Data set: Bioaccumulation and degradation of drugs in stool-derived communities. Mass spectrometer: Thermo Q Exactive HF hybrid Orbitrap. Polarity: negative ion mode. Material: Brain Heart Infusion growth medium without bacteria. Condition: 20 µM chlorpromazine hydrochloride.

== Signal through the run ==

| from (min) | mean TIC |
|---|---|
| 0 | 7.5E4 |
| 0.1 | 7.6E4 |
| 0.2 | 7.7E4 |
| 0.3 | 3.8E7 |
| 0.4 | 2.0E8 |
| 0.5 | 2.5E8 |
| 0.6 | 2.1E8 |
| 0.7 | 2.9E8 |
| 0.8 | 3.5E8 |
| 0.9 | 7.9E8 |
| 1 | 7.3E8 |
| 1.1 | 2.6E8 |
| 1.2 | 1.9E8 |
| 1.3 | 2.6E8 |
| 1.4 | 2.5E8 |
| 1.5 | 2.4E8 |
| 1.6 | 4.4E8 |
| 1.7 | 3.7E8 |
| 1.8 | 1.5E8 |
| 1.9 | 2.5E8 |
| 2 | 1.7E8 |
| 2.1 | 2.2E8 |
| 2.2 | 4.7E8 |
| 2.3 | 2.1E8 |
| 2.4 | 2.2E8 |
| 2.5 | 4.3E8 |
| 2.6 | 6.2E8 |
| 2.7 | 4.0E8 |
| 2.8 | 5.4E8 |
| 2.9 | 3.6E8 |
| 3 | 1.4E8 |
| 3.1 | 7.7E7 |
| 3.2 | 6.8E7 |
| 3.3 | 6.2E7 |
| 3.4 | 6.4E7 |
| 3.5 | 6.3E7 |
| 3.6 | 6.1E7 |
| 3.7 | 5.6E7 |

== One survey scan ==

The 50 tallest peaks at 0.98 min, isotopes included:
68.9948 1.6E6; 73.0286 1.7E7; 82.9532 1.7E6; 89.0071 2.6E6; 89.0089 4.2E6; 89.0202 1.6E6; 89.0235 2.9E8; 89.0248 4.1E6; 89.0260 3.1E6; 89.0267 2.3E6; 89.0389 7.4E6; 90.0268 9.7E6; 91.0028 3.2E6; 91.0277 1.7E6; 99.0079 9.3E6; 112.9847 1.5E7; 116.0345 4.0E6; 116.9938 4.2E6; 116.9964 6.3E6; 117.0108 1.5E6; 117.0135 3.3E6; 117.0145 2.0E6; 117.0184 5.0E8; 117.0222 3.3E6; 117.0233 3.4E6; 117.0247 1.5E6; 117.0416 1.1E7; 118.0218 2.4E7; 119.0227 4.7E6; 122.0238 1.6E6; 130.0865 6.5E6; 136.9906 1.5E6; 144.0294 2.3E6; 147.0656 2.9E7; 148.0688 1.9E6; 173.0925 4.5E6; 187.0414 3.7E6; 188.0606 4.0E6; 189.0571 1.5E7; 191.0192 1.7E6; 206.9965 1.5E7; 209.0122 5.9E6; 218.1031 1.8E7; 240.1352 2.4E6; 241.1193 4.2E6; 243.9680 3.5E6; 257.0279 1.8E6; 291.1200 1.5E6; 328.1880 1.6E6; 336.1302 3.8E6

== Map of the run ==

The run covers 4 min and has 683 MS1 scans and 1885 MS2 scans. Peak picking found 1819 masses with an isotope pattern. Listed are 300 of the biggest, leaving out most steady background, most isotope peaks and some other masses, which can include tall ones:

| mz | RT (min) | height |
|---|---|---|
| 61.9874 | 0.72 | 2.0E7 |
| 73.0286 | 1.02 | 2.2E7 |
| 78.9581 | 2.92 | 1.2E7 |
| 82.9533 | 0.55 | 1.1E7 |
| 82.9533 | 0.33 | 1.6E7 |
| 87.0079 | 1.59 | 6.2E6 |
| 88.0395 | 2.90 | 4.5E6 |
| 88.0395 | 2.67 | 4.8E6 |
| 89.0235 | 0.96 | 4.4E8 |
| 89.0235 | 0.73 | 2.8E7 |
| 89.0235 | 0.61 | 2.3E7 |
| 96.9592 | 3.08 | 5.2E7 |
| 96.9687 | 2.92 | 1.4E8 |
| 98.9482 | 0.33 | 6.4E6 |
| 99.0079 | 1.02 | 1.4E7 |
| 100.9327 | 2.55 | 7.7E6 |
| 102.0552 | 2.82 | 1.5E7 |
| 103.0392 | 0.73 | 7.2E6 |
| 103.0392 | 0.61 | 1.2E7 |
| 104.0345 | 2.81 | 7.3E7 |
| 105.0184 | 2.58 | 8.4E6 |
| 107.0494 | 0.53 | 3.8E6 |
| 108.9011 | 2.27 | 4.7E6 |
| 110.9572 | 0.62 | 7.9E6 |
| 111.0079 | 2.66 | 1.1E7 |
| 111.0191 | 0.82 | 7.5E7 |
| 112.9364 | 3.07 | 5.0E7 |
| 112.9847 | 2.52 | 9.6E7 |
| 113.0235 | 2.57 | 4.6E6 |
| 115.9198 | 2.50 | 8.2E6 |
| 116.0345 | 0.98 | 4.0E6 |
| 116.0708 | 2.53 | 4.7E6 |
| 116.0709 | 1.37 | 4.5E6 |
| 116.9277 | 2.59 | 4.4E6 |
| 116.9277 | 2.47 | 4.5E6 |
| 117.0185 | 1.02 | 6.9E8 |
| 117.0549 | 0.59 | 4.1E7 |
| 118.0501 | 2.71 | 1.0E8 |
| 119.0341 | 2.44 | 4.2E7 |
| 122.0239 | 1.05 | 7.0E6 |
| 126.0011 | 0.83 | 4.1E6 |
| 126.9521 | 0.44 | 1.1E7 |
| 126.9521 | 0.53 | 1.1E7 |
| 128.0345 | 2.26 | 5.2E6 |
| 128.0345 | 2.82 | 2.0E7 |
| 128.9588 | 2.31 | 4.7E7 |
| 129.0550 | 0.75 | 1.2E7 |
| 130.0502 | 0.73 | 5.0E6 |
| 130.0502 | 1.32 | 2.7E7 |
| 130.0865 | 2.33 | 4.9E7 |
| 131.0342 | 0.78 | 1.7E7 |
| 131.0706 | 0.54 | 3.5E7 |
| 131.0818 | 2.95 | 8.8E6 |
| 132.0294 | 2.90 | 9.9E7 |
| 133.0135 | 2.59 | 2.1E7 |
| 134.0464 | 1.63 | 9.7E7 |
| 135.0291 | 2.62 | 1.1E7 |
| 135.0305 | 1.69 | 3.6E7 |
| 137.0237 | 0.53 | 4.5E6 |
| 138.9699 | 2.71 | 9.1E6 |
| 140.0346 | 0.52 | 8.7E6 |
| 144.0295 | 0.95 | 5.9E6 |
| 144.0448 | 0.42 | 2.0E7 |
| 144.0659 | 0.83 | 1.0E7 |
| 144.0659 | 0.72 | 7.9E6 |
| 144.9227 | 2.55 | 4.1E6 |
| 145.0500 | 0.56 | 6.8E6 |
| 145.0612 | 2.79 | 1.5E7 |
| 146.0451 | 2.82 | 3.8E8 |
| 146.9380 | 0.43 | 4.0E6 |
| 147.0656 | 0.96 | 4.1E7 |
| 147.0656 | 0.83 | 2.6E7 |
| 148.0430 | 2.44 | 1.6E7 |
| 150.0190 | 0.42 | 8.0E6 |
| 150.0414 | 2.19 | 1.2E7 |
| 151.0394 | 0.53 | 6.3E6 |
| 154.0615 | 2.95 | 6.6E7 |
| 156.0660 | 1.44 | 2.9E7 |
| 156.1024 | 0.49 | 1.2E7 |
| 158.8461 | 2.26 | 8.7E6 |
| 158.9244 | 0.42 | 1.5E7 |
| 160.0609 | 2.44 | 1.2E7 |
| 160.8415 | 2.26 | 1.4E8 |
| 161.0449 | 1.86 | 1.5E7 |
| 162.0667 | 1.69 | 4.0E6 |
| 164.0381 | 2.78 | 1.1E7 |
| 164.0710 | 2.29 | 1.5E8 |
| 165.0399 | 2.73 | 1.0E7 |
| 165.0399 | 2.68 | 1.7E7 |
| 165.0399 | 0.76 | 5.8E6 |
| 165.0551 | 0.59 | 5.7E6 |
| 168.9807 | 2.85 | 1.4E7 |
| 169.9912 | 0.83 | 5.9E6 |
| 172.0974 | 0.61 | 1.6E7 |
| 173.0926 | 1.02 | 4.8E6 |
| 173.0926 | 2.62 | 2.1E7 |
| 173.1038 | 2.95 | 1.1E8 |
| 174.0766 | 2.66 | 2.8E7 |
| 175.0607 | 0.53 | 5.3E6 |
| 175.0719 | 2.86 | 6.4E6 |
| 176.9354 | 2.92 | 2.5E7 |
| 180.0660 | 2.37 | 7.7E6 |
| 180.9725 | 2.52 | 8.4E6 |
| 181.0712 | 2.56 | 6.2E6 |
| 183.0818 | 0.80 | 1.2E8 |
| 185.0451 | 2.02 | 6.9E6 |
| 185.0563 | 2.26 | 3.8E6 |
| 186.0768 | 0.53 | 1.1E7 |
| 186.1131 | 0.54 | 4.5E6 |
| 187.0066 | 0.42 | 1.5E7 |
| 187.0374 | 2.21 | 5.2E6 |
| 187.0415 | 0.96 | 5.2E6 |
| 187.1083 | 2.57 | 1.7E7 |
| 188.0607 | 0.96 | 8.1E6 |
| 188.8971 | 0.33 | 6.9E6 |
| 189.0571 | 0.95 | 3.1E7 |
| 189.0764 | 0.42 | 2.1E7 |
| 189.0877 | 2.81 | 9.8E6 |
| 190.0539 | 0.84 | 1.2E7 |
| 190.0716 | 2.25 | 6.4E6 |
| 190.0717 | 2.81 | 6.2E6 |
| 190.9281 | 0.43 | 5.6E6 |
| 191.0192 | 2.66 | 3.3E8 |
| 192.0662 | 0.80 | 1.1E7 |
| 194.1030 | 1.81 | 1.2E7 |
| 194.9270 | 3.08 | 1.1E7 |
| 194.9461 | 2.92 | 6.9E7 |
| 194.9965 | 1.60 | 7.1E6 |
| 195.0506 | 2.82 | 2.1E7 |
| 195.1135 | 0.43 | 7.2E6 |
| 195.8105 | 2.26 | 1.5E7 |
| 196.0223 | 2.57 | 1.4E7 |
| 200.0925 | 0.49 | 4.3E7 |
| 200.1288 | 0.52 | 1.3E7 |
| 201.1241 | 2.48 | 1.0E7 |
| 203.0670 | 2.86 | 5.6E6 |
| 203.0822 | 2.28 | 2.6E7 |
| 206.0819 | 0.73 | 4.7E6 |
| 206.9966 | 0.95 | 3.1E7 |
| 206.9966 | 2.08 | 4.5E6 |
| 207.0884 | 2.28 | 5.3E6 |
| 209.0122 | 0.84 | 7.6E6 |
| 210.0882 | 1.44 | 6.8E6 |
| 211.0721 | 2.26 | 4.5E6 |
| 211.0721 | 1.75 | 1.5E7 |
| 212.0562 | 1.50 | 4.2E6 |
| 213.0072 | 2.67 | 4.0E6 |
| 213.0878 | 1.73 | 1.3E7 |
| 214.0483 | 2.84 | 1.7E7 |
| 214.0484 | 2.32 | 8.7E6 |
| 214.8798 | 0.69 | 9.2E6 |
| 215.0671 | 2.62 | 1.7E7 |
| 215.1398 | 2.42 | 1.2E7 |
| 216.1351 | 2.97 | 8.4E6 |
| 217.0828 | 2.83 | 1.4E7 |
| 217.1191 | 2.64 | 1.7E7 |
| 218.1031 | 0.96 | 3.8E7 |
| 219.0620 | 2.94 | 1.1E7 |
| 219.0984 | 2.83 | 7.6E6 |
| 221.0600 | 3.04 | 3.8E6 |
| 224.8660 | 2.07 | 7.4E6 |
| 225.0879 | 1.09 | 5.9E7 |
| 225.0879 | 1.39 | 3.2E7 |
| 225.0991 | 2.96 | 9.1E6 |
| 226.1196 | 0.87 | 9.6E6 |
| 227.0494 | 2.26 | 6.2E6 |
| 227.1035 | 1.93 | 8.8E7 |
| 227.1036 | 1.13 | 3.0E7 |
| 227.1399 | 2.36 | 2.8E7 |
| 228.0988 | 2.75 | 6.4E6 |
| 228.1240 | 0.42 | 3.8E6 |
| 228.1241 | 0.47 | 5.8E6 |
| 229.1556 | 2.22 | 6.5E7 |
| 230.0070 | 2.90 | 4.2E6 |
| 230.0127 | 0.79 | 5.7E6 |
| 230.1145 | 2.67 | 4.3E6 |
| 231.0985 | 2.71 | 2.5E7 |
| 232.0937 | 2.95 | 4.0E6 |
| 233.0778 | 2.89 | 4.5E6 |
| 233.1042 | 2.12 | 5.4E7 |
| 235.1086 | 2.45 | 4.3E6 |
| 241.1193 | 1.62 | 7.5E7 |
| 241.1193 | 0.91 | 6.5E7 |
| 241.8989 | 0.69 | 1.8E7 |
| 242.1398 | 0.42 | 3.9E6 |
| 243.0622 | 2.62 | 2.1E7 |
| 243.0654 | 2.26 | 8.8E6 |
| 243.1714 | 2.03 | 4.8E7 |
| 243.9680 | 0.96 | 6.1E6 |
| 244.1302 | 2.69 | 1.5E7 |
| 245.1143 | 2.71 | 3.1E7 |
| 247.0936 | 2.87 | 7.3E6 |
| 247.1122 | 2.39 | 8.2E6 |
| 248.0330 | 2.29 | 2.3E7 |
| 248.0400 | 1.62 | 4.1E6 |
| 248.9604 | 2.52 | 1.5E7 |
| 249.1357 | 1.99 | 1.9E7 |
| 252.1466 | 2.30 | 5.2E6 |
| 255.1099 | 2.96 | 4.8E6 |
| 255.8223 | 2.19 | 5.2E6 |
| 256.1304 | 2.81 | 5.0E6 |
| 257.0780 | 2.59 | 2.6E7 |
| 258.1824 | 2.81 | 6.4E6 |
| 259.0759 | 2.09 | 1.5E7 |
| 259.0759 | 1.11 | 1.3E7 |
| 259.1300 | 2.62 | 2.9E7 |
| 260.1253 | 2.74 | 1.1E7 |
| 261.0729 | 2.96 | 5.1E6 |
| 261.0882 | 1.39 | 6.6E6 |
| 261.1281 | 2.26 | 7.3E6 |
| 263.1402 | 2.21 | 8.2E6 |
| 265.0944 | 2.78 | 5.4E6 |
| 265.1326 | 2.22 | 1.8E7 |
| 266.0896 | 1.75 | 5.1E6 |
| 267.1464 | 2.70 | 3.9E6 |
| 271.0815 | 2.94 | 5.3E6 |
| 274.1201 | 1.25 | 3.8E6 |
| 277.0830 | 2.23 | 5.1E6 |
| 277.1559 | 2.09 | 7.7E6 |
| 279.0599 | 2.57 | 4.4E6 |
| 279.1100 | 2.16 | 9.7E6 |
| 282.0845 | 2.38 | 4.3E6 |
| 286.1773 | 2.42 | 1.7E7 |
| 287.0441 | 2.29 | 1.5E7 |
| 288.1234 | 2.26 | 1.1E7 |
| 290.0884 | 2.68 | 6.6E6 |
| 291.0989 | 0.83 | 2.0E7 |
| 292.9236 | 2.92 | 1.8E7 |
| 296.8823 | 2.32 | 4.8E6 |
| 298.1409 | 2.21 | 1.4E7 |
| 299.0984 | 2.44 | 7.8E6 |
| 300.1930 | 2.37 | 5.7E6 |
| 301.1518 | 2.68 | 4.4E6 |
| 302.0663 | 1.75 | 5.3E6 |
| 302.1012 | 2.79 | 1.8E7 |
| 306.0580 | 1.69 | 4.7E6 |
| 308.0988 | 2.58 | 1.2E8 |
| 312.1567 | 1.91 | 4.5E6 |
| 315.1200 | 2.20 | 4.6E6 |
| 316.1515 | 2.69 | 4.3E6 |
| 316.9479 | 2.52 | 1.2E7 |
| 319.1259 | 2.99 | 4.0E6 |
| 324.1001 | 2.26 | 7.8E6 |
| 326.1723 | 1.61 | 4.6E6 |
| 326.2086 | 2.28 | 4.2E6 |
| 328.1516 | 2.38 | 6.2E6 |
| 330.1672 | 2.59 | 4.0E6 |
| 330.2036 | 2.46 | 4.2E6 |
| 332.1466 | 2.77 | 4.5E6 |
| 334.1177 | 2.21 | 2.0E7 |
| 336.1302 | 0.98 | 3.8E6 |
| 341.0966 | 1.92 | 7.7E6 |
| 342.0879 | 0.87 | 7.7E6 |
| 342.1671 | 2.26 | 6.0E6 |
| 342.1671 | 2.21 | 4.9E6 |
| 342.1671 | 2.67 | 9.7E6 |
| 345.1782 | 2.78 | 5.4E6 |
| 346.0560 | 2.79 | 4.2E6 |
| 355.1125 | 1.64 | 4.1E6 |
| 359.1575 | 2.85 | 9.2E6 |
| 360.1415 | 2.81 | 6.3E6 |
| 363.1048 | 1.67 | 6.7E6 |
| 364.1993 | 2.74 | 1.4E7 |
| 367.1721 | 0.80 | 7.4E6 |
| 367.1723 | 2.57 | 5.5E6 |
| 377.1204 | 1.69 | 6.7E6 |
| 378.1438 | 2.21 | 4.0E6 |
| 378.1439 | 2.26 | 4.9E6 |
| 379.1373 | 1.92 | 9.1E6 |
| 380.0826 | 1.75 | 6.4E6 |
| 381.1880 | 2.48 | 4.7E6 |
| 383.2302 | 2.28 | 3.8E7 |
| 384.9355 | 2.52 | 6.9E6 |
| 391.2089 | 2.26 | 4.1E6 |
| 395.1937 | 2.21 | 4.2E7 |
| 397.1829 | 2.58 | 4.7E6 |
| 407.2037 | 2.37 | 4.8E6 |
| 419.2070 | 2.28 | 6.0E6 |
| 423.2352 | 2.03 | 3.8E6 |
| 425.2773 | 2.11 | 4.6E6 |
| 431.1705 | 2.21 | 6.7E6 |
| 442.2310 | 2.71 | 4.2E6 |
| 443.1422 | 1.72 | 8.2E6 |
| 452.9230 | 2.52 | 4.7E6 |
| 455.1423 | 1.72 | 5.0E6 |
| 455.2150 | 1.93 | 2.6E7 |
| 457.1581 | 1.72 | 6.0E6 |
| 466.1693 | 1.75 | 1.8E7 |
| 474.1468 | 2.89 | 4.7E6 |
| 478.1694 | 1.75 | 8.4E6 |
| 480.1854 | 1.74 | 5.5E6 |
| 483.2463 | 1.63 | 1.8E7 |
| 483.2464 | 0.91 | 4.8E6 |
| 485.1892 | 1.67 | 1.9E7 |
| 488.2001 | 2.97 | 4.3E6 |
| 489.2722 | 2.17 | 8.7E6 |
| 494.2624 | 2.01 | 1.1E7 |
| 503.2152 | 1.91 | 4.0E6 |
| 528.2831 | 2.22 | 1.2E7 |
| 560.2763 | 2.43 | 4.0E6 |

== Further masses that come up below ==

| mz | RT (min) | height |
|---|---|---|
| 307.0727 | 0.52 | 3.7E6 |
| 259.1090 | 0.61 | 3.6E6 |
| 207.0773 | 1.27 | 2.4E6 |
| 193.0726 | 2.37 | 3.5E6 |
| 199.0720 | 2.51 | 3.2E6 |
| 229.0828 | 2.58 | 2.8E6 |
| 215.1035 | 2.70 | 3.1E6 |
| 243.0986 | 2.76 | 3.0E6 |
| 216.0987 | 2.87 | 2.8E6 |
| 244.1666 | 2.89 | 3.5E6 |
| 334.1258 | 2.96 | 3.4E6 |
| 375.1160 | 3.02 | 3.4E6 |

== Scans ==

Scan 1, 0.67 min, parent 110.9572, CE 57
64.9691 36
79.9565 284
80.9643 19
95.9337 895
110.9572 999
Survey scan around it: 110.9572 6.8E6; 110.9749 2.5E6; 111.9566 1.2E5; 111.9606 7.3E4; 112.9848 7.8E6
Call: [M-H]- of CH4O2S2; best candidate, uncertain: (sulfanylsulfonyl)methane, CS(=O)(=O)S.
Possible structures for CH4O2S2 [M-H]- (probability):
- (sulfanylsulfonyl)methane, CS(=O)(=O)S (0.53)
- sulfinosulfanylmethane, CSS(=O)O (0.14)
- not listed (0.33)
Assigned peaks:
- m/z 64.9691 HO2S-
- m/z 110.9572 precursor

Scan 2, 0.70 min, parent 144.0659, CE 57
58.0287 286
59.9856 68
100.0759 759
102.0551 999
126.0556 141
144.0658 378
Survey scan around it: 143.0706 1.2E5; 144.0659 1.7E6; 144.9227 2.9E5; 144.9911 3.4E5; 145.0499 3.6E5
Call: Likely 4-acetamidobutanoate, CC(=O)NCCCC(=O)O (C6H11NO3, [M-H]-).
Possible structures for C6H11NO3 [M-H]- (probability):
- 4-acetamidobutanoate, CC(=O)NCCCC(=O)O (0.89)
- not listed (0.11)
Assigned peaks:
- m/z 58.0287 C2H4NO-
- m/z 100.0759 C5H10NO-
- m/z 102.0551 C4H8NO2-
- m/z 126.0556 C6H8NO2-
- m/z 144.0658 precursor

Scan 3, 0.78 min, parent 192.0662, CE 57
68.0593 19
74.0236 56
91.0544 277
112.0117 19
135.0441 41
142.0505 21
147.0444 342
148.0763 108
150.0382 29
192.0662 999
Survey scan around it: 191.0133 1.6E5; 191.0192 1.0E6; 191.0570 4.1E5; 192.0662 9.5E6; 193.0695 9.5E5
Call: Likely N-Formyl-phenylalanine, O=CNC(Cc1ccccc1)C(=O)O (C10H11NO3, [M-H]-).
Possible structures for C10H11NO3 [M-H]- (probability):
- N-Formyl-phenylalanine, O=CNC(Cc1ccccc1)C(=O)O (0.79)
- not listed (0.21)
Assigned peaks:
- m/z 74.0236 C2H4NO2- glycinate
- m/z 91.0544 C7H7-
- m/z 135.0441 C8H7O2-
- m/z 142.0505 C6H8NO3-
- m/z 147.0444 C9H7O2-
- m/z 148.0763 C9H10NO-
- m/z 192.0662 precursor

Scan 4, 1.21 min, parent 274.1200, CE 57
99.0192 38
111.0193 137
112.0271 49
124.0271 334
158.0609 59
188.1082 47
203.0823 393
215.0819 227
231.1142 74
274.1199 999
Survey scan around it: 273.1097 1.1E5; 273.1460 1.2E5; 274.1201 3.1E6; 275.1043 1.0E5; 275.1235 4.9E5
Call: [M-H]- of C14H17N3O3; probably Cyclo(S-Phe-S-Gln), NC(=O)CCC1NC(=O)C(Cc2ccccc2)NC1=O or a near isomer.
Assigned peaks:
- m/z 99.0192 C3H3N2O2-
- m/z 111.0193 C4H3N2O2-
- m/z 158.0609 C10H8NO-
- m/z 188.1082 C12H14NO-
- m/z 203.0823 C11H11N2O2-
- m/z 215.0819 C12H11N2O2-
- m/z 231.1142 C13H15N2O2-
- m/z 274.1199 precursor

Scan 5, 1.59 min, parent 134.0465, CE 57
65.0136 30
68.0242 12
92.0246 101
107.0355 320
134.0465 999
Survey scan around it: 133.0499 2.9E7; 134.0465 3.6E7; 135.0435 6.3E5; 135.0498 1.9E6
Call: Neutral formula C5H5N5 ([M-H]-); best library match Adenine, SMILES n1cnc2[nH]cnc(N)c1-2.
Assigned peaks:
- m/z 65.0136 C3HN2-
- m/z 92.0246 C4H2N3-
- m/z 107.0355 C4H3N4-
- m/z 134.0465 precursor

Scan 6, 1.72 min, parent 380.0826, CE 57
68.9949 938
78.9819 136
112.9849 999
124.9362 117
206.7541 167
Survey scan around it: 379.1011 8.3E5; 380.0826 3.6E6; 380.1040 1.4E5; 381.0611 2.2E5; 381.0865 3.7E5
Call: Likely Adenosine, Nc1ncnc2c1ncn2C1OC(CO)C(O)C1O (C10H13N5O4, [M+CF3COO]-). This ion alone may not settle the call.
Assigned peaks:
- m/z 68.9949 CF3-
- m/z 78.9819 CFO3-
- m/z 112.9849 C2F3O2-

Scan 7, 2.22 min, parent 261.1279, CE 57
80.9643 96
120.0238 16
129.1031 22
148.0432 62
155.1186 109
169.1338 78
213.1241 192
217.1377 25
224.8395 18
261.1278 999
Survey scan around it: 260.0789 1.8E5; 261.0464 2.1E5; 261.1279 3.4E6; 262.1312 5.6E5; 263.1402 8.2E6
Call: Tentatively Leu-met, CSCCC(NC(=O)C(N)CC(C)C)C(=O)O or a related isomer (C11H22N2O3S, [M-H]-).
Possible structures for C11H22N2O3S [M-H]- (probability):
- H-Ile-Met-OH, CCC(C)C(N)C(=O)NC(CCSC)C(=O)O (0.18)
- Leu-met, CSCCC(NC(=O)C(N)CC(C)C)C(=O)O (0.18)
- not listed (0.64)
Assigned peaks:
- m/z 80.9643 HO3S-
- m/z 129.1031 C6H13N2O-
- m/z 148.0432 C5H10NO2S-
- m/z 155.1186 C8H15N2O-
- m/z 169.1338 C9H17N2O-
- m/z 213.1241 C10H17N2O3-
- m/z 217.1377 C10H21N2OS-
- m/z 261.1278 precursor

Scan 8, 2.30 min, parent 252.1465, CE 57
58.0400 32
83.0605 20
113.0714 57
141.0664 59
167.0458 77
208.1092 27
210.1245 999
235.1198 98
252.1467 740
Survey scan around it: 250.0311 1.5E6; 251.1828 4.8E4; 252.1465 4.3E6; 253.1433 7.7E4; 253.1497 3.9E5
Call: Tentatively Verpacamide A, NC(N)=NCCCC1NC(=O)C2CCCN2C1=O or a related isomer (C11H19N5O2, [M-H]-).
Assigned peaks:
- m/z 113.0714 C5H9N2O-
- m/z 141.0664 C6H9N2O2-
- m/z 210.1245 C10H16N3O2-
- m/z 235.1198 C11H15N4O2-
- m/z 252.1467 precursor

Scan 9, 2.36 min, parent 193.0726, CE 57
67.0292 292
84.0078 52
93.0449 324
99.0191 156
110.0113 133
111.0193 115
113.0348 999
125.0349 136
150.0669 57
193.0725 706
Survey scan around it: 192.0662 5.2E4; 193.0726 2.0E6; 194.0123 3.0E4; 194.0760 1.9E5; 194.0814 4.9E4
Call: Tentatively Cyclo(-Gly-His), O=C1CNC(=O)C(Cc2cnc[nH]2)N1 or a related isomer (C8H10N4O2, [M-H]-).
Assigned peaks:
- m/z 67.0292 C3H3N2-
- m/z 84.0078 C3H2NO2-
- m/z 93.0449 C5H5N2-
- m/z 99.0191 C3H3N2O2-
- m/z 111.0193 C4H3N2O2-
- m/z 113.0348 C4H5N2O2-
- m/z 125.0349 C5H5N2O2-
- m/z 150.0669 C7H8N3O-
- m/z 193.0725 precursor

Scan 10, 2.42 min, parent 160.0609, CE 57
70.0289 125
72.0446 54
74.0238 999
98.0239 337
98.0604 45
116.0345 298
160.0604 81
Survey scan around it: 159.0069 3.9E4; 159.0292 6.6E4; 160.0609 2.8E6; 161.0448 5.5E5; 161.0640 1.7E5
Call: C6H11NO4, [M-H]-, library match (level 2). SMILES CC(=O)NC(C(=O)O)C(C)O.
Assigned peaks:
- m/z 70.0289 C3H4NO-
- m/z 72.0446 C3H6NO-
- m/z 74.0238 C2H4NO2- glycinate
- m/z 98.0239 C4H4NO2-
- m/z 116.0345 C4H6NO3-
- m/z 160.0604 precursor

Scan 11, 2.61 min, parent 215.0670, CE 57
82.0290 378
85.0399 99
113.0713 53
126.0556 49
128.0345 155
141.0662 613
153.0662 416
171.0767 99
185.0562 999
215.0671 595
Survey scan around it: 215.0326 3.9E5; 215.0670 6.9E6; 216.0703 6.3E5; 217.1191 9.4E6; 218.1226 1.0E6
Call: [M-H]- of C8H12N2O5; probably O=C1CCC(C(=O)NC(CO)C(=O)O)N1 or a near isomer.
Assigned peaks:
- m/z 82.0290 C4H4NO-
- m/z 85.0399 C3H5N2O-
- m/z 113.0713 C5H9N2O-
- m/z 126.0556 C6H8NO2-
- m/z 128.0345 C5H6NO3-
- m/z 141.0662 C6H9N2O2-
- m/z 153.0662 C7H9N2O2-
- m/z 171.0767 C7H11N2O3-
- m/z 185.0562 C7H9N2O4-
- m/z 215.0671 precursor

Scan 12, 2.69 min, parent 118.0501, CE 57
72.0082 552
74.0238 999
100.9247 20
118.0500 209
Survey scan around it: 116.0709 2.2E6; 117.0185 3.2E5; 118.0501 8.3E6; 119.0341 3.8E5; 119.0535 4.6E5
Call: C4H9NO3, seen as [M-H]-; assigned to threonine, CC(O)C(N)C(=O)O. Likely class: Carboxylic acids and derivatives.
Possible structures for C4H9NO3 [M-H]- (probability):
- threonine, CC(O)C(N)C(=O)O (0.93)
- not listed (0.07)
Assigned peaks:
- m/z 72.0082 C2H2NO2-
- m/z 74.0238 C2H4NO2- glycinate
- m/z 118.0500 precursor

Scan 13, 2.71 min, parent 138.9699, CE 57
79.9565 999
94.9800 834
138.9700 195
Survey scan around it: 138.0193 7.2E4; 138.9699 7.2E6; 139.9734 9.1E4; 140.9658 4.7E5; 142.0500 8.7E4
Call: Likely Sulfoacetic acid, O=C(O)CS(=O)(=O)O (C2H4O5S, [M-H]-). Likely class: Organic sulfonic acids and derivatives.
Possible structures for C2H4O5S [M-H]- (probability):
- Sulfoacetic acid, O=C(O)CS(=O)(=O)O (0.80)
- not listed (0.20)
Assigned peaks:
- m/z 94.9800 CH3O3S-
- m/z 138.9700 precursor

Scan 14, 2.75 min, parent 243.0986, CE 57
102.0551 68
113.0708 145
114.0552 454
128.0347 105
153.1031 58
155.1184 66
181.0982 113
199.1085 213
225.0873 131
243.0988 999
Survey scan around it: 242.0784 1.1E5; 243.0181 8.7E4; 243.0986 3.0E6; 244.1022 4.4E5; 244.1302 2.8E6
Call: Tentatively Prolylglutamic acid, O=C(O)CCC(NC(=O)C1CCCN1)C(=O)O or a related isomer (C10H16N2O5, [M-H]-).
Assigned peaks:
- m/z 102.0551 C4H8NO2-
- m/z 113.0708 C5H9N2O-
- m/z 114.0552 C5H8NO2-
- m/z 128.0347 C5H6NO3-
- m/z 153.1031 C8H13N2O-
- m/z 155.1184 C8H15N2O-
- m/z 181.0982 C9H13N2O2-
- m/z 199.1085 C9H15N2O3-
- m/z 225.0873 C10H13N2O4-
- m/z 243.0988 precursor

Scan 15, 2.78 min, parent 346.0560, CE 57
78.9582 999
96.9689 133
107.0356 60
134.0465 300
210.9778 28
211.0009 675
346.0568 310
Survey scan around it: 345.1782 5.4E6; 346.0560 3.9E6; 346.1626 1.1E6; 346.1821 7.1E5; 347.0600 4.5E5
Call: Level 2: 3'-AMP | C10H14N5O7P | [M-H]- | n1cnc2c(ncn2C2OC(CO)C(OP(=O)(O)O)C2O)c1N.
Assigned peaks:
- m/z 78.9582 O3P- metaphosphate
- m/z 96.9689 H2O4P- dihydrogen phosphate
- m/z 346.0568 precursor

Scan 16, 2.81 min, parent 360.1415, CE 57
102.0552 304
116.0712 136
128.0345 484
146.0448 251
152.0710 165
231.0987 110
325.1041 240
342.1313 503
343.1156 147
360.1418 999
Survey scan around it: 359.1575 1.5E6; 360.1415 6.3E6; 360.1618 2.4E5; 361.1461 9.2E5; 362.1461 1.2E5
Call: [M-H]- of C14H23N3O8; probably Asp-Val-Glu, CC(C)C(NC(=O)C(N)CC(=O)O)C(=O)NC(CCC(=O)O)C(=O)O or a near isomer.
Assigned peaks:
- m/z 102.0552 C4H8NO2-
- m/z 116.0712 C5H10NO2-
- m/z 128.0345 C5H6NO3-
- m/z 146.0448 C5H8NO4-
- m/z 152.0710 C8H10NO2-
- m/z 231.0987 C9H15N2O5-
- m/z 325.1041 C14H17N2O7-
- m/z 342.1313 C14H20N3O7-
- m/z 343.1156 C14H19N2O8-
- m/z 360.1418 precursor

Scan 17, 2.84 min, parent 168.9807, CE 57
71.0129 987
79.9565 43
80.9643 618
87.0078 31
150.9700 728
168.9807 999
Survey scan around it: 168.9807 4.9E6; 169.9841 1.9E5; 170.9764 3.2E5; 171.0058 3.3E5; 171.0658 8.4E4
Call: Likely 3-sulfolactic acid, O=C(O)C(O)CS(=O)(=O)O (C3H6O6S, [M-H]-).
Possible structures for C3H6O6S [M-H]- (probability):
- 3-sulfolactic acid, O=C(O)C(O)CS(=O)(=O)O (0.77)
- not listed (0.23)
Assigned peaks:
- m/z 71.0129 C3H3O2-
- m/z 80.9643 HO3S-
- m/z 150.9700 C3H3O5S-
- m/z 168.9807 precursor

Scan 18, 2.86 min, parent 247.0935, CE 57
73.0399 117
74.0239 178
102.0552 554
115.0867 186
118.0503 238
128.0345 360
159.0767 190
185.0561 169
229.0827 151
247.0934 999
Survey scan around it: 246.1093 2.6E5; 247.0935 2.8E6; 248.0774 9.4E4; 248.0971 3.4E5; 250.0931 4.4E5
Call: Tentatively Thr-Glu, CC(O)C(N)C(=O)NC(CCC(=O)O)C(=O)O or a related isomer (C9H16N2O6, [M-H]-). Likely class: Carboxylic acids and derivatives.
Assigned peaks:
- m/z 73.0399 C2H5N2O-
- m/z 74.0239 C2H4NO2-
- m/z 102.0552 C4H8NO2-
- m/z 115.0867 C5H11N2O-
- m/z 118.0503 C4H8NO3-
- m/z 128.0345 C5H6NO3-
- m/z 159.0767 C6H11N2O3-
- m/z 185.0561 C7H9N2O4-
- m/z 229.0827 C9H13N2O5-
- m/z 247.0934 precursor

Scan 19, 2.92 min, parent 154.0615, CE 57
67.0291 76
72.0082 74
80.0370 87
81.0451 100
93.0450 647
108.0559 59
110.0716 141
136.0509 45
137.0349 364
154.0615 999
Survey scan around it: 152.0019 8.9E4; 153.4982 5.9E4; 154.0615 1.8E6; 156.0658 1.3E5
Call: Neutral formula C6H9N3O2 ([M-H]-); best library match histidine, SMILES C(=O)(O)C(N)Cc1cnc[nH]1.
Assigned peaks:
- m/z 67.0291 C3H3N2-
- m/z 72.0082 C2H2NO2-
- m/z 81.0451 C4H5N2-
- m/z 93.0450 C5H5N2-
- m/z 108.0559 C5H6N3-
- m/z 110.0716 C5H8N3-
- m/z 136.0509 C6H6N3O-
- m/z 137.0349 C6H5N2O2-
- m/z 154.0615 precursor

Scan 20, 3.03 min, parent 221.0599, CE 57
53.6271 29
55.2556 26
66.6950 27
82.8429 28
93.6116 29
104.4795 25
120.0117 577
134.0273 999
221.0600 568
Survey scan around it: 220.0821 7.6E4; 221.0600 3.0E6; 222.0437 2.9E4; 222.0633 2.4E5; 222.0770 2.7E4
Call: C7H14N2O4S, seen as [M-H]-; assigned to Cystathionine, NC(CCSCC(N)C(=O)O)C(=O)O.
Possible structures for C7H14N2O4S [M-H]- (probability):
- Cystathionine, NC(CCSCC(N)C(=O)O)C(=O)O (0.96)
- not listed (0.04)
Assigned peaks:
- m/z 120.0117 C3H6NO2S-
- m/z 134.0273 C4H8NO2S-
- m/z 221.0600 precursor

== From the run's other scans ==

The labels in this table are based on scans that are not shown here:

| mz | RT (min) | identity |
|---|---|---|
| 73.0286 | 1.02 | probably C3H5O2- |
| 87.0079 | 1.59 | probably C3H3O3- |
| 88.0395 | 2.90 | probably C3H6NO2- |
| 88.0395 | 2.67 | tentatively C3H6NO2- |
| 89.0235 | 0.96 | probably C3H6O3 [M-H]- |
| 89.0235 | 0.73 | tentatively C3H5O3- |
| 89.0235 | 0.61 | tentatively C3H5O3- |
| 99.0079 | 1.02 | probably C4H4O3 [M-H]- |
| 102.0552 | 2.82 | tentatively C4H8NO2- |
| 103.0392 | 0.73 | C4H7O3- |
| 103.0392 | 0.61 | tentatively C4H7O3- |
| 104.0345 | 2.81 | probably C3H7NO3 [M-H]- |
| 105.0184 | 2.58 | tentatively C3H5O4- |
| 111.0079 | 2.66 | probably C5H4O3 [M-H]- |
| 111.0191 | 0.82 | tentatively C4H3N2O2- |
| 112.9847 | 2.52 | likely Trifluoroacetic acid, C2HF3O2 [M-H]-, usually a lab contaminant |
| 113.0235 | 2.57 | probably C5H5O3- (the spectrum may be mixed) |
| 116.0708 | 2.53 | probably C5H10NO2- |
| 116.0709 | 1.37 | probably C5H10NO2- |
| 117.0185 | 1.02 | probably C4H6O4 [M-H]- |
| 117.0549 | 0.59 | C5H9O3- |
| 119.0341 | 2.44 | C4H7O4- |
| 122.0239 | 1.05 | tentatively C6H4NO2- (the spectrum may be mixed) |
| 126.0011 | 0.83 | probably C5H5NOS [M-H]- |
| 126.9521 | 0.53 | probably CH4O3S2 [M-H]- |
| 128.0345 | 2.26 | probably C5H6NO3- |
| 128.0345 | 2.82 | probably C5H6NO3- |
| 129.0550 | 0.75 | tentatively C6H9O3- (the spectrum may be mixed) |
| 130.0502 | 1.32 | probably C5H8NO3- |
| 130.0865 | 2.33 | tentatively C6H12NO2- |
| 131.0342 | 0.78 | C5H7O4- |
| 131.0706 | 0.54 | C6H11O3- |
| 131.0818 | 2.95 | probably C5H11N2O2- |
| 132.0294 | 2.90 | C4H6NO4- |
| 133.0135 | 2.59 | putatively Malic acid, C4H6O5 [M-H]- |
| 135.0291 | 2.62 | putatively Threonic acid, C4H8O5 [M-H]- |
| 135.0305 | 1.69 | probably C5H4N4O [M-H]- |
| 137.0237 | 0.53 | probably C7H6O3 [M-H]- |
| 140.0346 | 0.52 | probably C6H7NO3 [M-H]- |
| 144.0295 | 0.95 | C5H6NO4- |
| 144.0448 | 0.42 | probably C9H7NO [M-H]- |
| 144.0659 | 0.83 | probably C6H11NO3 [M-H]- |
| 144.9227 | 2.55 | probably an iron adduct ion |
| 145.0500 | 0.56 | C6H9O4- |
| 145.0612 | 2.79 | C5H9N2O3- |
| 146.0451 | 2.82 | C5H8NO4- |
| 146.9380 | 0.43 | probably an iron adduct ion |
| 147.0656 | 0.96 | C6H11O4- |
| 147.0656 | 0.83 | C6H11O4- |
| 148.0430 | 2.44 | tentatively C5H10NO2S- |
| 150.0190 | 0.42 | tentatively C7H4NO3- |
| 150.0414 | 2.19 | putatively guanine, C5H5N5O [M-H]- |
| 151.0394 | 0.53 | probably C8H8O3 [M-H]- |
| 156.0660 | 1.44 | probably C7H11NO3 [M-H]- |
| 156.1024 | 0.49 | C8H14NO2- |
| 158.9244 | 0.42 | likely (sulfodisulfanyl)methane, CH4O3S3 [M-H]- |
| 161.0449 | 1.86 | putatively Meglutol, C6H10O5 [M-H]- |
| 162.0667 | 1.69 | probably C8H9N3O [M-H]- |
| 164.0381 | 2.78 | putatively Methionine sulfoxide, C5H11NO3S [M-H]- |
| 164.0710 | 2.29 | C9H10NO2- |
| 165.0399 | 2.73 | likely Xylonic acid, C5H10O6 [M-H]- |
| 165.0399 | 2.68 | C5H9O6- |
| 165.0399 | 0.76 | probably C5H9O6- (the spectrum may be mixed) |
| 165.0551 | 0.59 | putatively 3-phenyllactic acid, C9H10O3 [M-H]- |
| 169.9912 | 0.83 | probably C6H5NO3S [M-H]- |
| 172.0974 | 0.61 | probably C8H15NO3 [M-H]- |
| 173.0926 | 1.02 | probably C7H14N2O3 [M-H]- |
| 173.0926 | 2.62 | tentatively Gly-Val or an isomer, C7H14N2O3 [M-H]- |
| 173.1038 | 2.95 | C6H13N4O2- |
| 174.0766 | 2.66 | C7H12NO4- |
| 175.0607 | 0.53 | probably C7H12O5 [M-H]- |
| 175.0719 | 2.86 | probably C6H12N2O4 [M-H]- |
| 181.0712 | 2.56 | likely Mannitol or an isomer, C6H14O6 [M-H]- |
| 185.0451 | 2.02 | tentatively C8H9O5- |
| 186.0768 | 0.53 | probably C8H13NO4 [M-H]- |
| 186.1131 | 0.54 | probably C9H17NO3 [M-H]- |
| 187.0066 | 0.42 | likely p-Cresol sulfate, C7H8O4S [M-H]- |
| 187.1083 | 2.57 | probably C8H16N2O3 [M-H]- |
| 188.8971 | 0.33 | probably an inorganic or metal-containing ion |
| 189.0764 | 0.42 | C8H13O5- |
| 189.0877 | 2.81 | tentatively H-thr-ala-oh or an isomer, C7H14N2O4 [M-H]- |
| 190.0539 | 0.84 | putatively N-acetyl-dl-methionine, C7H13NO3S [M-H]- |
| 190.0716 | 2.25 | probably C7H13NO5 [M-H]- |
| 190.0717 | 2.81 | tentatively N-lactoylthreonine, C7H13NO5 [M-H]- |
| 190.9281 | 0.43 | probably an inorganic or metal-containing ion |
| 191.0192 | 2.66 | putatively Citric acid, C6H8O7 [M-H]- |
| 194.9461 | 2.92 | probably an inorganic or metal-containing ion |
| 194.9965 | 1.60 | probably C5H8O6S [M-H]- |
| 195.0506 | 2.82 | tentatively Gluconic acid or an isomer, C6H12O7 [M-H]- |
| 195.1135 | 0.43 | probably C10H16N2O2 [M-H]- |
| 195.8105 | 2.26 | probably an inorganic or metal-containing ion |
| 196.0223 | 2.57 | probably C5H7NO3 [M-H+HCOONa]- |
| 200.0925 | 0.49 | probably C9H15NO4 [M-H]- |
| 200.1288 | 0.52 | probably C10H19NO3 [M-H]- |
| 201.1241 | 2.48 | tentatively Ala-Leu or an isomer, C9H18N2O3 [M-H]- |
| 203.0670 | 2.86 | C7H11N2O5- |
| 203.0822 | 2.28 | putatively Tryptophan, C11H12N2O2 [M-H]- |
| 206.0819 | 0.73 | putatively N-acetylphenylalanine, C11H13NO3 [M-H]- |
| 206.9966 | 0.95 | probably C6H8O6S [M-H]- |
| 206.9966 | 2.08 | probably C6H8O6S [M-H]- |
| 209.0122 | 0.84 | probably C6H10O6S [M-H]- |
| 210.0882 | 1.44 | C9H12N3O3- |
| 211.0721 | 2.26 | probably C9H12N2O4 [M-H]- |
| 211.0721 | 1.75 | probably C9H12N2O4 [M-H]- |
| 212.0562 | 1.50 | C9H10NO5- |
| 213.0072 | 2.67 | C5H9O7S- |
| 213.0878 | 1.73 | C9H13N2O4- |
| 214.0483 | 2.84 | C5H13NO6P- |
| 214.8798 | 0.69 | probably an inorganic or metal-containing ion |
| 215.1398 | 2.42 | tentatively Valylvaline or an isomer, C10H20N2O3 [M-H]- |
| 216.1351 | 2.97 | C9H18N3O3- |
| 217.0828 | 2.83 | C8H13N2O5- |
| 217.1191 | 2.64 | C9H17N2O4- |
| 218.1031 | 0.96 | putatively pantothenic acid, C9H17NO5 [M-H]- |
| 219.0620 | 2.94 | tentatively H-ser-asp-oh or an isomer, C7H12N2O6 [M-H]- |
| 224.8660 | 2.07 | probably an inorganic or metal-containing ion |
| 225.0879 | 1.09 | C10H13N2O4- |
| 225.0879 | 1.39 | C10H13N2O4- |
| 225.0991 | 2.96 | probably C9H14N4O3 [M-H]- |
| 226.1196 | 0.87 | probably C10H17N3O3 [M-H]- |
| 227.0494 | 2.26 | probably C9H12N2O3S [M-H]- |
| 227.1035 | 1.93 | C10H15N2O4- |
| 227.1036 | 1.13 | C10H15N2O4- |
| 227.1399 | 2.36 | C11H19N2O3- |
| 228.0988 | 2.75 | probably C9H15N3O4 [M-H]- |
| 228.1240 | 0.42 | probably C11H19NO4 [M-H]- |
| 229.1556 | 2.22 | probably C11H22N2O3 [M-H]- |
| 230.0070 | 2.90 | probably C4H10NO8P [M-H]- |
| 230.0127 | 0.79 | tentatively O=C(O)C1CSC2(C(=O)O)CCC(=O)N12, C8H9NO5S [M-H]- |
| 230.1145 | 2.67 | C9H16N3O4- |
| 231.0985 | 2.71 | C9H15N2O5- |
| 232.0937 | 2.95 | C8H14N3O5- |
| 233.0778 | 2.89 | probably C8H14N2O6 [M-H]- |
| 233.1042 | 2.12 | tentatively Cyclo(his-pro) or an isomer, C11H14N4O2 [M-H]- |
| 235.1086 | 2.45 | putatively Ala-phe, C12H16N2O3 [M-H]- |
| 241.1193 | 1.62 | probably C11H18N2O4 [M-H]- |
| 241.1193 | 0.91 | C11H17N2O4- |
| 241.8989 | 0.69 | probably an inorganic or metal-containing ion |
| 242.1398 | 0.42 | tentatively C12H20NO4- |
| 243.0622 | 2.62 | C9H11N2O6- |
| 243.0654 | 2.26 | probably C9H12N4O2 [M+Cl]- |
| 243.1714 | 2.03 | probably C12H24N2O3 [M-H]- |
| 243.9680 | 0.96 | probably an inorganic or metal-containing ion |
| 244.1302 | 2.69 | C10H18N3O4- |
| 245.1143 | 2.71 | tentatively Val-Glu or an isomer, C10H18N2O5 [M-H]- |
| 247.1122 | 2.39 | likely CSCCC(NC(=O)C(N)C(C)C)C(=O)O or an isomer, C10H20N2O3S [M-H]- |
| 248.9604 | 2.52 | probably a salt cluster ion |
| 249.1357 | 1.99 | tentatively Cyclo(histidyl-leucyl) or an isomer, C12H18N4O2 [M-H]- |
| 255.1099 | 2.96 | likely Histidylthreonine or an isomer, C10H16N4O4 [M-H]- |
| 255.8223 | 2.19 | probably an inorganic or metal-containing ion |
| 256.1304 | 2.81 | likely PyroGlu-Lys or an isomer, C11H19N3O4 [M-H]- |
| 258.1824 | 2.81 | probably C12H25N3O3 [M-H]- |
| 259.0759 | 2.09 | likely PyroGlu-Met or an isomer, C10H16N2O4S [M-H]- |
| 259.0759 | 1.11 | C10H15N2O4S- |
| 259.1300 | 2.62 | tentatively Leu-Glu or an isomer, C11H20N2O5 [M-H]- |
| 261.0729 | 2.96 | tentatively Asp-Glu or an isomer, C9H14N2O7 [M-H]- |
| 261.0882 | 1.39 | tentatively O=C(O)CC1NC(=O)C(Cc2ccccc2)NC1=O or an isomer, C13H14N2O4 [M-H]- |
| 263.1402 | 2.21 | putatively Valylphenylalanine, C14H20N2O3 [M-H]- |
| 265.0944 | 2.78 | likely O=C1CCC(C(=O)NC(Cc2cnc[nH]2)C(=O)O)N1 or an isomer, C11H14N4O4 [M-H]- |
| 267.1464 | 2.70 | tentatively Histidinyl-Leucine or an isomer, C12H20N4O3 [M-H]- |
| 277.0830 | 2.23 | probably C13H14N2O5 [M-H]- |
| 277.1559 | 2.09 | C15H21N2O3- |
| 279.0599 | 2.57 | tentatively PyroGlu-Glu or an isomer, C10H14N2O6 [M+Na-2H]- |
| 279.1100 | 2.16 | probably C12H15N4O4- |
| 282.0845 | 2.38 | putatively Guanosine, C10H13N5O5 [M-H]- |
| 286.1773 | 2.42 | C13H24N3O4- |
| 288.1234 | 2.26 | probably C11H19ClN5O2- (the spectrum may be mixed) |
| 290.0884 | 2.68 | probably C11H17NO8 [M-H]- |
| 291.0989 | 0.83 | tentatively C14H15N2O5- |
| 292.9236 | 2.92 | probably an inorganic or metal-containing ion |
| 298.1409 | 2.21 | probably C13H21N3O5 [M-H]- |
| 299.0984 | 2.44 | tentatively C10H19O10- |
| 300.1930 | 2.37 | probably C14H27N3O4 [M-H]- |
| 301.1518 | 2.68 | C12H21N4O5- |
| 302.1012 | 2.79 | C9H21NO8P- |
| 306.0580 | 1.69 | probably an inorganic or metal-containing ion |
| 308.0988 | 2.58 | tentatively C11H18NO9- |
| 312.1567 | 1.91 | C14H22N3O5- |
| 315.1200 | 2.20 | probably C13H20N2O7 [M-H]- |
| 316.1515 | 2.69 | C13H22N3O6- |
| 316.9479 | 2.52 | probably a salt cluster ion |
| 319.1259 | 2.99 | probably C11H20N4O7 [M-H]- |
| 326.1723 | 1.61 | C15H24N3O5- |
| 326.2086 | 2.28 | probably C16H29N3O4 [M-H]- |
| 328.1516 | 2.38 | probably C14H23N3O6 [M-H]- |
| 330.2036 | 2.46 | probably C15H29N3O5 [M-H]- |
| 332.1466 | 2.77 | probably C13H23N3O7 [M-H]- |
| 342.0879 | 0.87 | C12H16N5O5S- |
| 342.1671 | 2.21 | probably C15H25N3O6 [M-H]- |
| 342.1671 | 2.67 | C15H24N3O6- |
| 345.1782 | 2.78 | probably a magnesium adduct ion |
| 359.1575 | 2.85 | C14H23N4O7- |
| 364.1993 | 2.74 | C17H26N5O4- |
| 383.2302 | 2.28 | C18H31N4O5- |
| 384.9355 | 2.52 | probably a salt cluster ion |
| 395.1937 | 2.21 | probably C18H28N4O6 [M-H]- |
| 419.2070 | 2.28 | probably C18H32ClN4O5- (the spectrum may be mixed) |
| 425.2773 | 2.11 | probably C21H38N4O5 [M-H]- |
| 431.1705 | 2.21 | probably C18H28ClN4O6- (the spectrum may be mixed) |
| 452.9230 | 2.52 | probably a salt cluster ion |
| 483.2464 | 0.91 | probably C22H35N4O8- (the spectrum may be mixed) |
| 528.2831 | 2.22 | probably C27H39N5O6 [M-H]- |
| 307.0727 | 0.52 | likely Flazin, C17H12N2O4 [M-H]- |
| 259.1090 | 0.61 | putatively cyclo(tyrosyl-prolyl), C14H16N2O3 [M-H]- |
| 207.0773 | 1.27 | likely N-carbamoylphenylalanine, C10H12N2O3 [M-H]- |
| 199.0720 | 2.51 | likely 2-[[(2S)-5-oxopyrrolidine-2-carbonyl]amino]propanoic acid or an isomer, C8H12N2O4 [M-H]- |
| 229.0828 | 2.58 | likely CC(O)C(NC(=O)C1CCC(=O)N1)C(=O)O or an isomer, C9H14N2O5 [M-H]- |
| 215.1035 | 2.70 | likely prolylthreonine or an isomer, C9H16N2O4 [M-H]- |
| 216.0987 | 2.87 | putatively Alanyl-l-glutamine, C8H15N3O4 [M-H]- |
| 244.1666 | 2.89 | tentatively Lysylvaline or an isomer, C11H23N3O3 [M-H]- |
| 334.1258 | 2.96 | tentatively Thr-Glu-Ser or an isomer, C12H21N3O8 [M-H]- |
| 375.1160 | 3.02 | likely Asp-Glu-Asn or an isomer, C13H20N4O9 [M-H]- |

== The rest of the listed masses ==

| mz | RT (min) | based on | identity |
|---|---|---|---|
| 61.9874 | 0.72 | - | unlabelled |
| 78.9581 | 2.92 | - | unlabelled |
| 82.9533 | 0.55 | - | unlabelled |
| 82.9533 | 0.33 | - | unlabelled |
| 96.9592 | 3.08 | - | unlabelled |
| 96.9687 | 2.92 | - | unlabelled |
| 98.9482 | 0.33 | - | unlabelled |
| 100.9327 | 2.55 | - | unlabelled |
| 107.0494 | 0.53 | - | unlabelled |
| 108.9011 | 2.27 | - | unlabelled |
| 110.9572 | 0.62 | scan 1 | tentatively (sulfanylsulfonyl)methane, CH4O2S2 [M-H]- |
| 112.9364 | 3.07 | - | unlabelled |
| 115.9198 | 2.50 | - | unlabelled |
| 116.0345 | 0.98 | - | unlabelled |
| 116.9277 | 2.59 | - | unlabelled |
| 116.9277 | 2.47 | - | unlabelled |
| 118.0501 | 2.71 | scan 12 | threonine, C4H9NO3 [M-H]- |
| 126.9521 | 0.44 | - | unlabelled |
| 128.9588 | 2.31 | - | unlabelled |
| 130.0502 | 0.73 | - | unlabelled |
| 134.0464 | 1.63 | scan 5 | putatively Adenine, C5H5N5 [M-H]- |
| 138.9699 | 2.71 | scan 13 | likely Sulfoacetic acid, C2H4O5S [M-H]- |
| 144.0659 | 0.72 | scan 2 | likely 4-acetamidobutanoate, C6H11NO3 [M-H]- |
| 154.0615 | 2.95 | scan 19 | putatively histidine, C6H9N3O2 [M-H]- |
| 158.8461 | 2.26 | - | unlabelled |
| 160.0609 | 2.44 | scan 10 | putatively CC(=O)NC(C(=O)O)C(C)O, C6H11NO4 [M-H]- |
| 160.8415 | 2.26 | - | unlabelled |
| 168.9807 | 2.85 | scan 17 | likely 3-sulfolactic acid, C3H6O6S [M-H]- |
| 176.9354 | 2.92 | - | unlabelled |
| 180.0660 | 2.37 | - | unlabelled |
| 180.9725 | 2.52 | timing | probably [M-H+HCOONa]- of the molecule that gives 112.9847 (likely Trifluoroacetic acid), usually a lab contaminant |
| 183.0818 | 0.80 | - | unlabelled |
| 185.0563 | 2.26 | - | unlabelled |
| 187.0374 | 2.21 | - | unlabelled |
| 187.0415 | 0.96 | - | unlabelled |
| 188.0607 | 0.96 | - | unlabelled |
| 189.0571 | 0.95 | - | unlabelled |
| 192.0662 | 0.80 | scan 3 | likely N-Formyl-phenylalanine, C10H11NO3 [M-H]- |
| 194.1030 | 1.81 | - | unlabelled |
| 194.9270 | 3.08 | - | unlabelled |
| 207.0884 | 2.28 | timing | probably [M-H]- of the molecule that gives 243.0654 (C9H12N4O2) |
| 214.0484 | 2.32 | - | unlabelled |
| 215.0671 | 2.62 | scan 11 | likely O=C1CCC(C(=O)NC(CO)C(=O)O)N1 or an isomer, C8H12N2O5 [M-H]- |
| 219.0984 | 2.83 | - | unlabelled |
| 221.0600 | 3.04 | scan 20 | Cystathionine, C7H14N2O4S [M-H]- |
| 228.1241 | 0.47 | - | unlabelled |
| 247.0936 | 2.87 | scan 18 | tentatively Thr-Glu or an isomer, C9H16N2O6 [M-H]- |
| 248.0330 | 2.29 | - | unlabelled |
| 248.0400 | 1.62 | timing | probably [M+CF3COO]- of the molecule that gives 134.0464 (putatively Adenine) |
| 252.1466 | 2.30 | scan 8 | tentatively Verpacamide A or an isomer, C11H19N5O2 [M-H]- |
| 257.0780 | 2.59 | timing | probably [M-H]- of the molecule that gives 279.0599 (tentatively PyroGlu-Glu or an isomer) |
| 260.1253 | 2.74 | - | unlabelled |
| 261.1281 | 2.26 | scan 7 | tentatively Leu-met or an isomer, C11H22N2O3S [M-H]- |
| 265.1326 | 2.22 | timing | probably [M+Cl]- of the molecule that gives 229.1556 (C11H22N2O3) |
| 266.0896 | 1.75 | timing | probably [M-H]- of the molecule that gives 380.0826 (likely Adenosine) |
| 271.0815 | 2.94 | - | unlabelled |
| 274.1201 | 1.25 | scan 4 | likely Cyclo(S-Phe-S-Gln) or an isomer, C14H17N3O3 [M-H]- |
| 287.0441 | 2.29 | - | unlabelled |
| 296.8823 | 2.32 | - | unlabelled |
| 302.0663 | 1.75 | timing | probably [M+Cl]- of the molecule that gives 380.0826 (likely Adenosine) |
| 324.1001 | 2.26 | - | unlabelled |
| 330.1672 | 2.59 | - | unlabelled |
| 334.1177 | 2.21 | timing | probably [M+Cl]- of the molecule that gives 298.1409 (C13H21N3O5) |
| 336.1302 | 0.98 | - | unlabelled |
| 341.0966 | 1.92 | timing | probably [M+CF3COO]- of the molecule that gives 227.1035 (C10H16N2O4) |
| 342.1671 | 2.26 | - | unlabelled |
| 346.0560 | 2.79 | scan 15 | putatively 3'-AMP, C10H14N5O7P [M-H]- |
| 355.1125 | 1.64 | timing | probably [M+CF3COO]- of the molecule that gives 241.1193 (C11H18N2O4) |
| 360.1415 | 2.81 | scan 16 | likely Asp-Val-Glu or an isomer, C14H23N3O8 [M-H]- |
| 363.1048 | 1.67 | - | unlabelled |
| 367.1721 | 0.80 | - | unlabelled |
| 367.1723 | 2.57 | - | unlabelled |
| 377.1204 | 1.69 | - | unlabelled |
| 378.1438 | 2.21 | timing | probably [M+Cl]- of the molecule that gives 342.1671 (C15H25N3O6) |
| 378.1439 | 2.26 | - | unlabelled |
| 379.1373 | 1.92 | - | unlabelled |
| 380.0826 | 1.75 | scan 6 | likely Adenosine, C10H13N5O4 [M+CF3COO]- |
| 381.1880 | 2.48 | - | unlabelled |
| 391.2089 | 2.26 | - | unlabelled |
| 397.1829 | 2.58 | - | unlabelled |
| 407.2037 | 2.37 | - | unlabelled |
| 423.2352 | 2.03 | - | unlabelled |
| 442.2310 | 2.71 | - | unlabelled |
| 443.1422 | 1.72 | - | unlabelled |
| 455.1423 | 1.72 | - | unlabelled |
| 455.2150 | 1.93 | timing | probably [2M-H]- of the molecule that gives 227.1035 (C10H16N2O4) |
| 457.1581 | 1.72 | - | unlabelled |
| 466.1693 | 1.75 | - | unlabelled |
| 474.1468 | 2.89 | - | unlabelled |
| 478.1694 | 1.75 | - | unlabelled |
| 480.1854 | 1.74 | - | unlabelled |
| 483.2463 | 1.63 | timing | probably [2M-H]- of the molecule that gives 241.1193 (C11H18N2O4) |
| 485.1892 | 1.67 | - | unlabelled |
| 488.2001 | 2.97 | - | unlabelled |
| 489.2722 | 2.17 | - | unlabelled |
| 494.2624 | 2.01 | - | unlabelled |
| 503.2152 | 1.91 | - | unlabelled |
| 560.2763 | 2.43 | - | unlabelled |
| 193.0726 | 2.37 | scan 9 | tentatively Cyclo(-Gly-His) or an isomer, C8H10N4O2 [M-H]- |
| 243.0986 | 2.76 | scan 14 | tentatively Prolylglutamic acid or an isomer, C10H16N2O5 [M-H]- |

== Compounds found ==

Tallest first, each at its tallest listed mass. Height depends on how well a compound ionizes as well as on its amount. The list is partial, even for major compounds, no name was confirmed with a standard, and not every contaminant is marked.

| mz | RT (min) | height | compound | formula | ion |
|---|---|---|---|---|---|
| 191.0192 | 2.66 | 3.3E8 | putatively Citric acid | C6H8O7 | [M-H]- |
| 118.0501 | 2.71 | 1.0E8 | threonine | C4H9NO3 | [M-H]- |
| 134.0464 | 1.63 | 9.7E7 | putatively Adenine | C5H5N5 | [M-H]- |
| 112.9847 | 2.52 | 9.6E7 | likely Trifluoroacetic acid, usually a lab contaminant | C2HF3O2 | [M-H]- |
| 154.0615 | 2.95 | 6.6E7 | putatively histidine | C6H9N3O2 | [M-H]- |
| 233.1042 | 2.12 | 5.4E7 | tentatively Cyclo(his-pro) or an isomer | C11H14N4O2 | [M-H]- |
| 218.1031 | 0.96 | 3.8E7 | putatively pantothenic acid | C9H17NO5 | [M-H]- |
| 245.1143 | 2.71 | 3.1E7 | tentatively Val-Glu or an isomer | C10H18N2O5 | [M-H]- |
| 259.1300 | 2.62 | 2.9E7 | tentatively Leu-Glu or an isomer | C11H20N2O5 | [M-H]- |
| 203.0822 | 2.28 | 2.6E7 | putatively Tryptophan | C11H12N2O2 | [M-H]- |
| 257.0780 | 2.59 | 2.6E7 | tentatively PyroGlu-Glu or an isomer | C10H14N2O6 | probably [M-H]- |
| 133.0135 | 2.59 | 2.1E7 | putatively Malic acid | C4H6O5 | [M-H]- |
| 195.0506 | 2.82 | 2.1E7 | tentatively Gluconic acid or an isomer | C6H12O7 | [M-H]- |
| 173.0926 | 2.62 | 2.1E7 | tentatively Gly-Val or an isomer | C7H14N2O3 | [M-H]- |
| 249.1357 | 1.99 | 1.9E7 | tentatively Cyclo(histidyl-leucyl) or an isomer | C12H18N4O2 | [M-H]- |
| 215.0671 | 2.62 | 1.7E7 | likely O=C1CCC(C(=O)NC(CO)C(=O)O)N1 or an isomer | C8H12N2O5 | [M-H]- |
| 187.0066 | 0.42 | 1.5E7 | likely p-Cresol sulfate | C7H8O4S | [M-H]- |
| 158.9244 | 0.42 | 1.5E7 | likely (sulfodisulfanyl)methane | CH4O3S3 | [M-H]- |
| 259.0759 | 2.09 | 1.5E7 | likely PyroGlu-Met or an isomer | C10H16N2O4S | [M-H]- |
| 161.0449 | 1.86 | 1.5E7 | putatively Meglutol | C6H10O5 | [M-H]- |
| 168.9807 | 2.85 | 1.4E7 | likely 3-sulfolactic acid | C3H6O6S | [M-H]- |
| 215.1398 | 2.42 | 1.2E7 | tentatively Valylvaline or an isomer | C10H20N2O3 | [M-H]- |
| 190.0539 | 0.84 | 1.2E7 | putatively N-acetyl-dl-methionine | C7H13NO3S | [M-H]- |
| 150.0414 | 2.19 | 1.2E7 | putatively guanine | C5H5N5O | [M-H]- |
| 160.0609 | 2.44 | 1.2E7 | putatively CC(=O)NC(C(=O)O)C(C)O | C6H11NO4 | [M-H]- |
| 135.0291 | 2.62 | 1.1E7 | putatively Threonic acid | C4H8O5 | [M-H]- |
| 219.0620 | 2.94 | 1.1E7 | tentatively H-ser-asp-oh or an isomer | C7H12N2O6 | [M-H]- |
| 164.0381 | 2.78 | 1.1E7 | putatively Methionine sulfoxide | C5H11NO3S | [M-H]- |
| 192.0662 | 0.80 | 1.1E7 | likely N-Formyl-phenylalanine | C10H11NO3 | [M-H]- |
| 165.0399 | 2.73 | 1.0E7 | likely Xylonic acid | C5H10O6 | [M-H]- |
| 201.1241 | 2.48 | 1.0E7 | tentatively Ala-Leu or an isomer | C9H18N2O3 | [M-H]- |
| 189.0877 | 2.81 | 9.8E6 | tentatively H-thr-ala-oh or an isomer | C7H14N2O4 | [M-H]- |
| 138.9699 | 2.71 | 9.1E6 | likely Sulfoacetic acid | C2H4O5S | [M-H]- |
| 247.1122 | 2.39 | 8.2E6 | likely CSCCC(NC(=O)C(N)C(C)C)C(=O)O or an isomer | C10H20N2O3S | [M-H]- |
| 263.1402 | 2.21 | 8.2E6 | putatively Valylphenylalanine | C14H20N2O3 | [M-H]- |
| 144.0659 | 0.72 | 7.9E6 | likely 4-acetamidobutanoate | C6H11NO3 | [M-H]- |
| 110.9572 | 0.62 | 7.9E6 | tentatively (sulfanylsulfonyl)methane | CH4O2S2 | [M-H]- |
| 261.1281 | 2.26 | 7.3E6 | tentatively Leu-met or an isomer | C11H22N2O3S | [M-H]- |
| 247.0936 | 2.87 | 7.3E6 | tentatively Thr-Glu or an isomer | C9H16N2O6 | [M-H]- |
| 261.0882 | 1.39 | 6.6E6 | tentatively O=C(O)CC1NC(=O)C(Cc2ccccc2)NC1=O or an isomer | C13H14N2O4 | [M-H]- |
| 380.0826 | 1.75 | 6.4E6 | likely Adenosine | C10H13N5O4 | [M+CF3COO]- |
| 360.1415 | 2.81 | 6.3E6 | likely Asp-Val-Glu or an isomer | C14H23N3O8 | [M-H]- |
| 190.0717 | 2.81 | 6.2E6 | tentatively N-lactoylthreonine | C7H13NO5 | [M-H]- |
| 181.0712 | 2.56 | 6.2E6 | likely Mannitol or an isomer | C6H14O6 | [M-H]- |
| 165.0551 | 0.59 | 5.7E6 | putatively 3-phenyllactic acid | C9H10O3 | [M-H]- |
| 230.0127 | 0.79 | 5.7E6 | tentatively O=C(O)C1CSC2(C(=O)O)CCC(=O)N12 | C8H9NO5S | [M-H]- |
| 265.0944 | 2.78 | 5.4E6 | likely O=C1CCC(C(=O)NC(Cc2cnc[nH]2)C(=O)O)N1 or an isomer | C11H14N4O4 | [M-H]- |
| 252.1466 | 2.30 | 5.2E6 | tentatively Verpacamide A or an isomer | C11H19N5O2 | [M-H]- |
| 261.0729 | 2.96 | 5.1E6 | tentatively Asp-Glu or an isomer | C9H14N2O7 | [M-H]- |
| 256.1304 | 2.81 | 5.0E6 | likely PyroGlu-Lys or an isomer | C11H19N3O4 | [M-H]- |
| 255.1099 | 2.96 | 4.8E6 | likely Histidylthreonine or an isomer | C10H16N4O4 | [M-H]- |
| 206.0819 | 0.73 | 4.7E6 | putatively N-acetylphenylalanine | C11H13NO3 | [M-H]- |
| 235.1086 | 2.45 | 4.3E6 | putatively Ala-phe | C12H16N2O3 | [M-H]- |
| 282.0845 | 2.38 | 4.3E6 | putatively Guanosine | C10H13N5O5 | [M-H]- |
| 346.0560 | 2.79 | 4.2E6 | putatively 3'-AMP | C10H14N5O7P | [M-H]- |
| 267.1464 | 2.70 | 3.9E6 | tentatively Histidinyl-Leucine or an isomer | C12H20N4O3 | [M-H]- |
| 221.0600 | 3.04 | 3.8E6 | Cystathionine | C7H14N2O4S | [M-H]- |
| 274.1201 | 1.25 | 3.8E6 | likely Cyclo(S-Phe-S-Gln) or an isomer | C14H17N3O3 | [M-H]- |
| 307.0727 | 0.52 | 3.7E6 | likely Flazin | C17H12N2O4 | [M-H]- |
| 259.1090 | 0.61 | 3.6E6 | putatively cyclo(tyrosyl-prolyl) | C14H16N2O3 | [M-H]- |
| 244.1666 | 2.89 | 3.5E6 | tentatively Lysylvaline or an isomer | C11H23N3O3 | [M-H]- |
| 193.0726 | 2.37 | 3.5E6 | tentatively Cyclo(-Gly-His) or an isomer | C8H10N4O2 | [M-H]- |
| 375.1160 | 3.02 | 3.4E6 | likely Asp-Glu-Asn or an isomer | C13H20N4O9 | [M-H]- |
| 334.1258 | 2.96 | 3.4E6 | tentatively Thr-Glu-Ser or an isomer | C12H21N3O8 | [M-H]- |
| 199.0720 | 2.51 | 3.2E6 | likely 2-[[(2S)-5-oxopyrrolidine-2-carbonyl]amino]propanoic acid or an isomer | C8H12N2O4 | [M-H]- |
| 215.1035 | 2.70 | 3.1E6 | likely prolylthreonine or an isomer | C9H16N2O4 | [M-H]- |
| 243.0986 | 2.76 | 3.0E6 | tentatively Prolylglutamic acid or an isomer | C10H16N2O5 | [M-H]- |
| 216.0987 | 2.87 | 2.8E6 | putatively Alanyl-l-glutamine | C8H15N3O4 | [M-H]- |
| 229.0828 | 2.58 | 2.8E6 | likely CC(O)C(NC(=O)C1CCC(=O)N1)C(=O)O or an isomer | C9H14N2O5 | [M-H]- |
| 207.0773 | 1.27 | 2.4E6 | likely N-carbamoylphenylalanine | C10H12N2O3 | [M-H]- |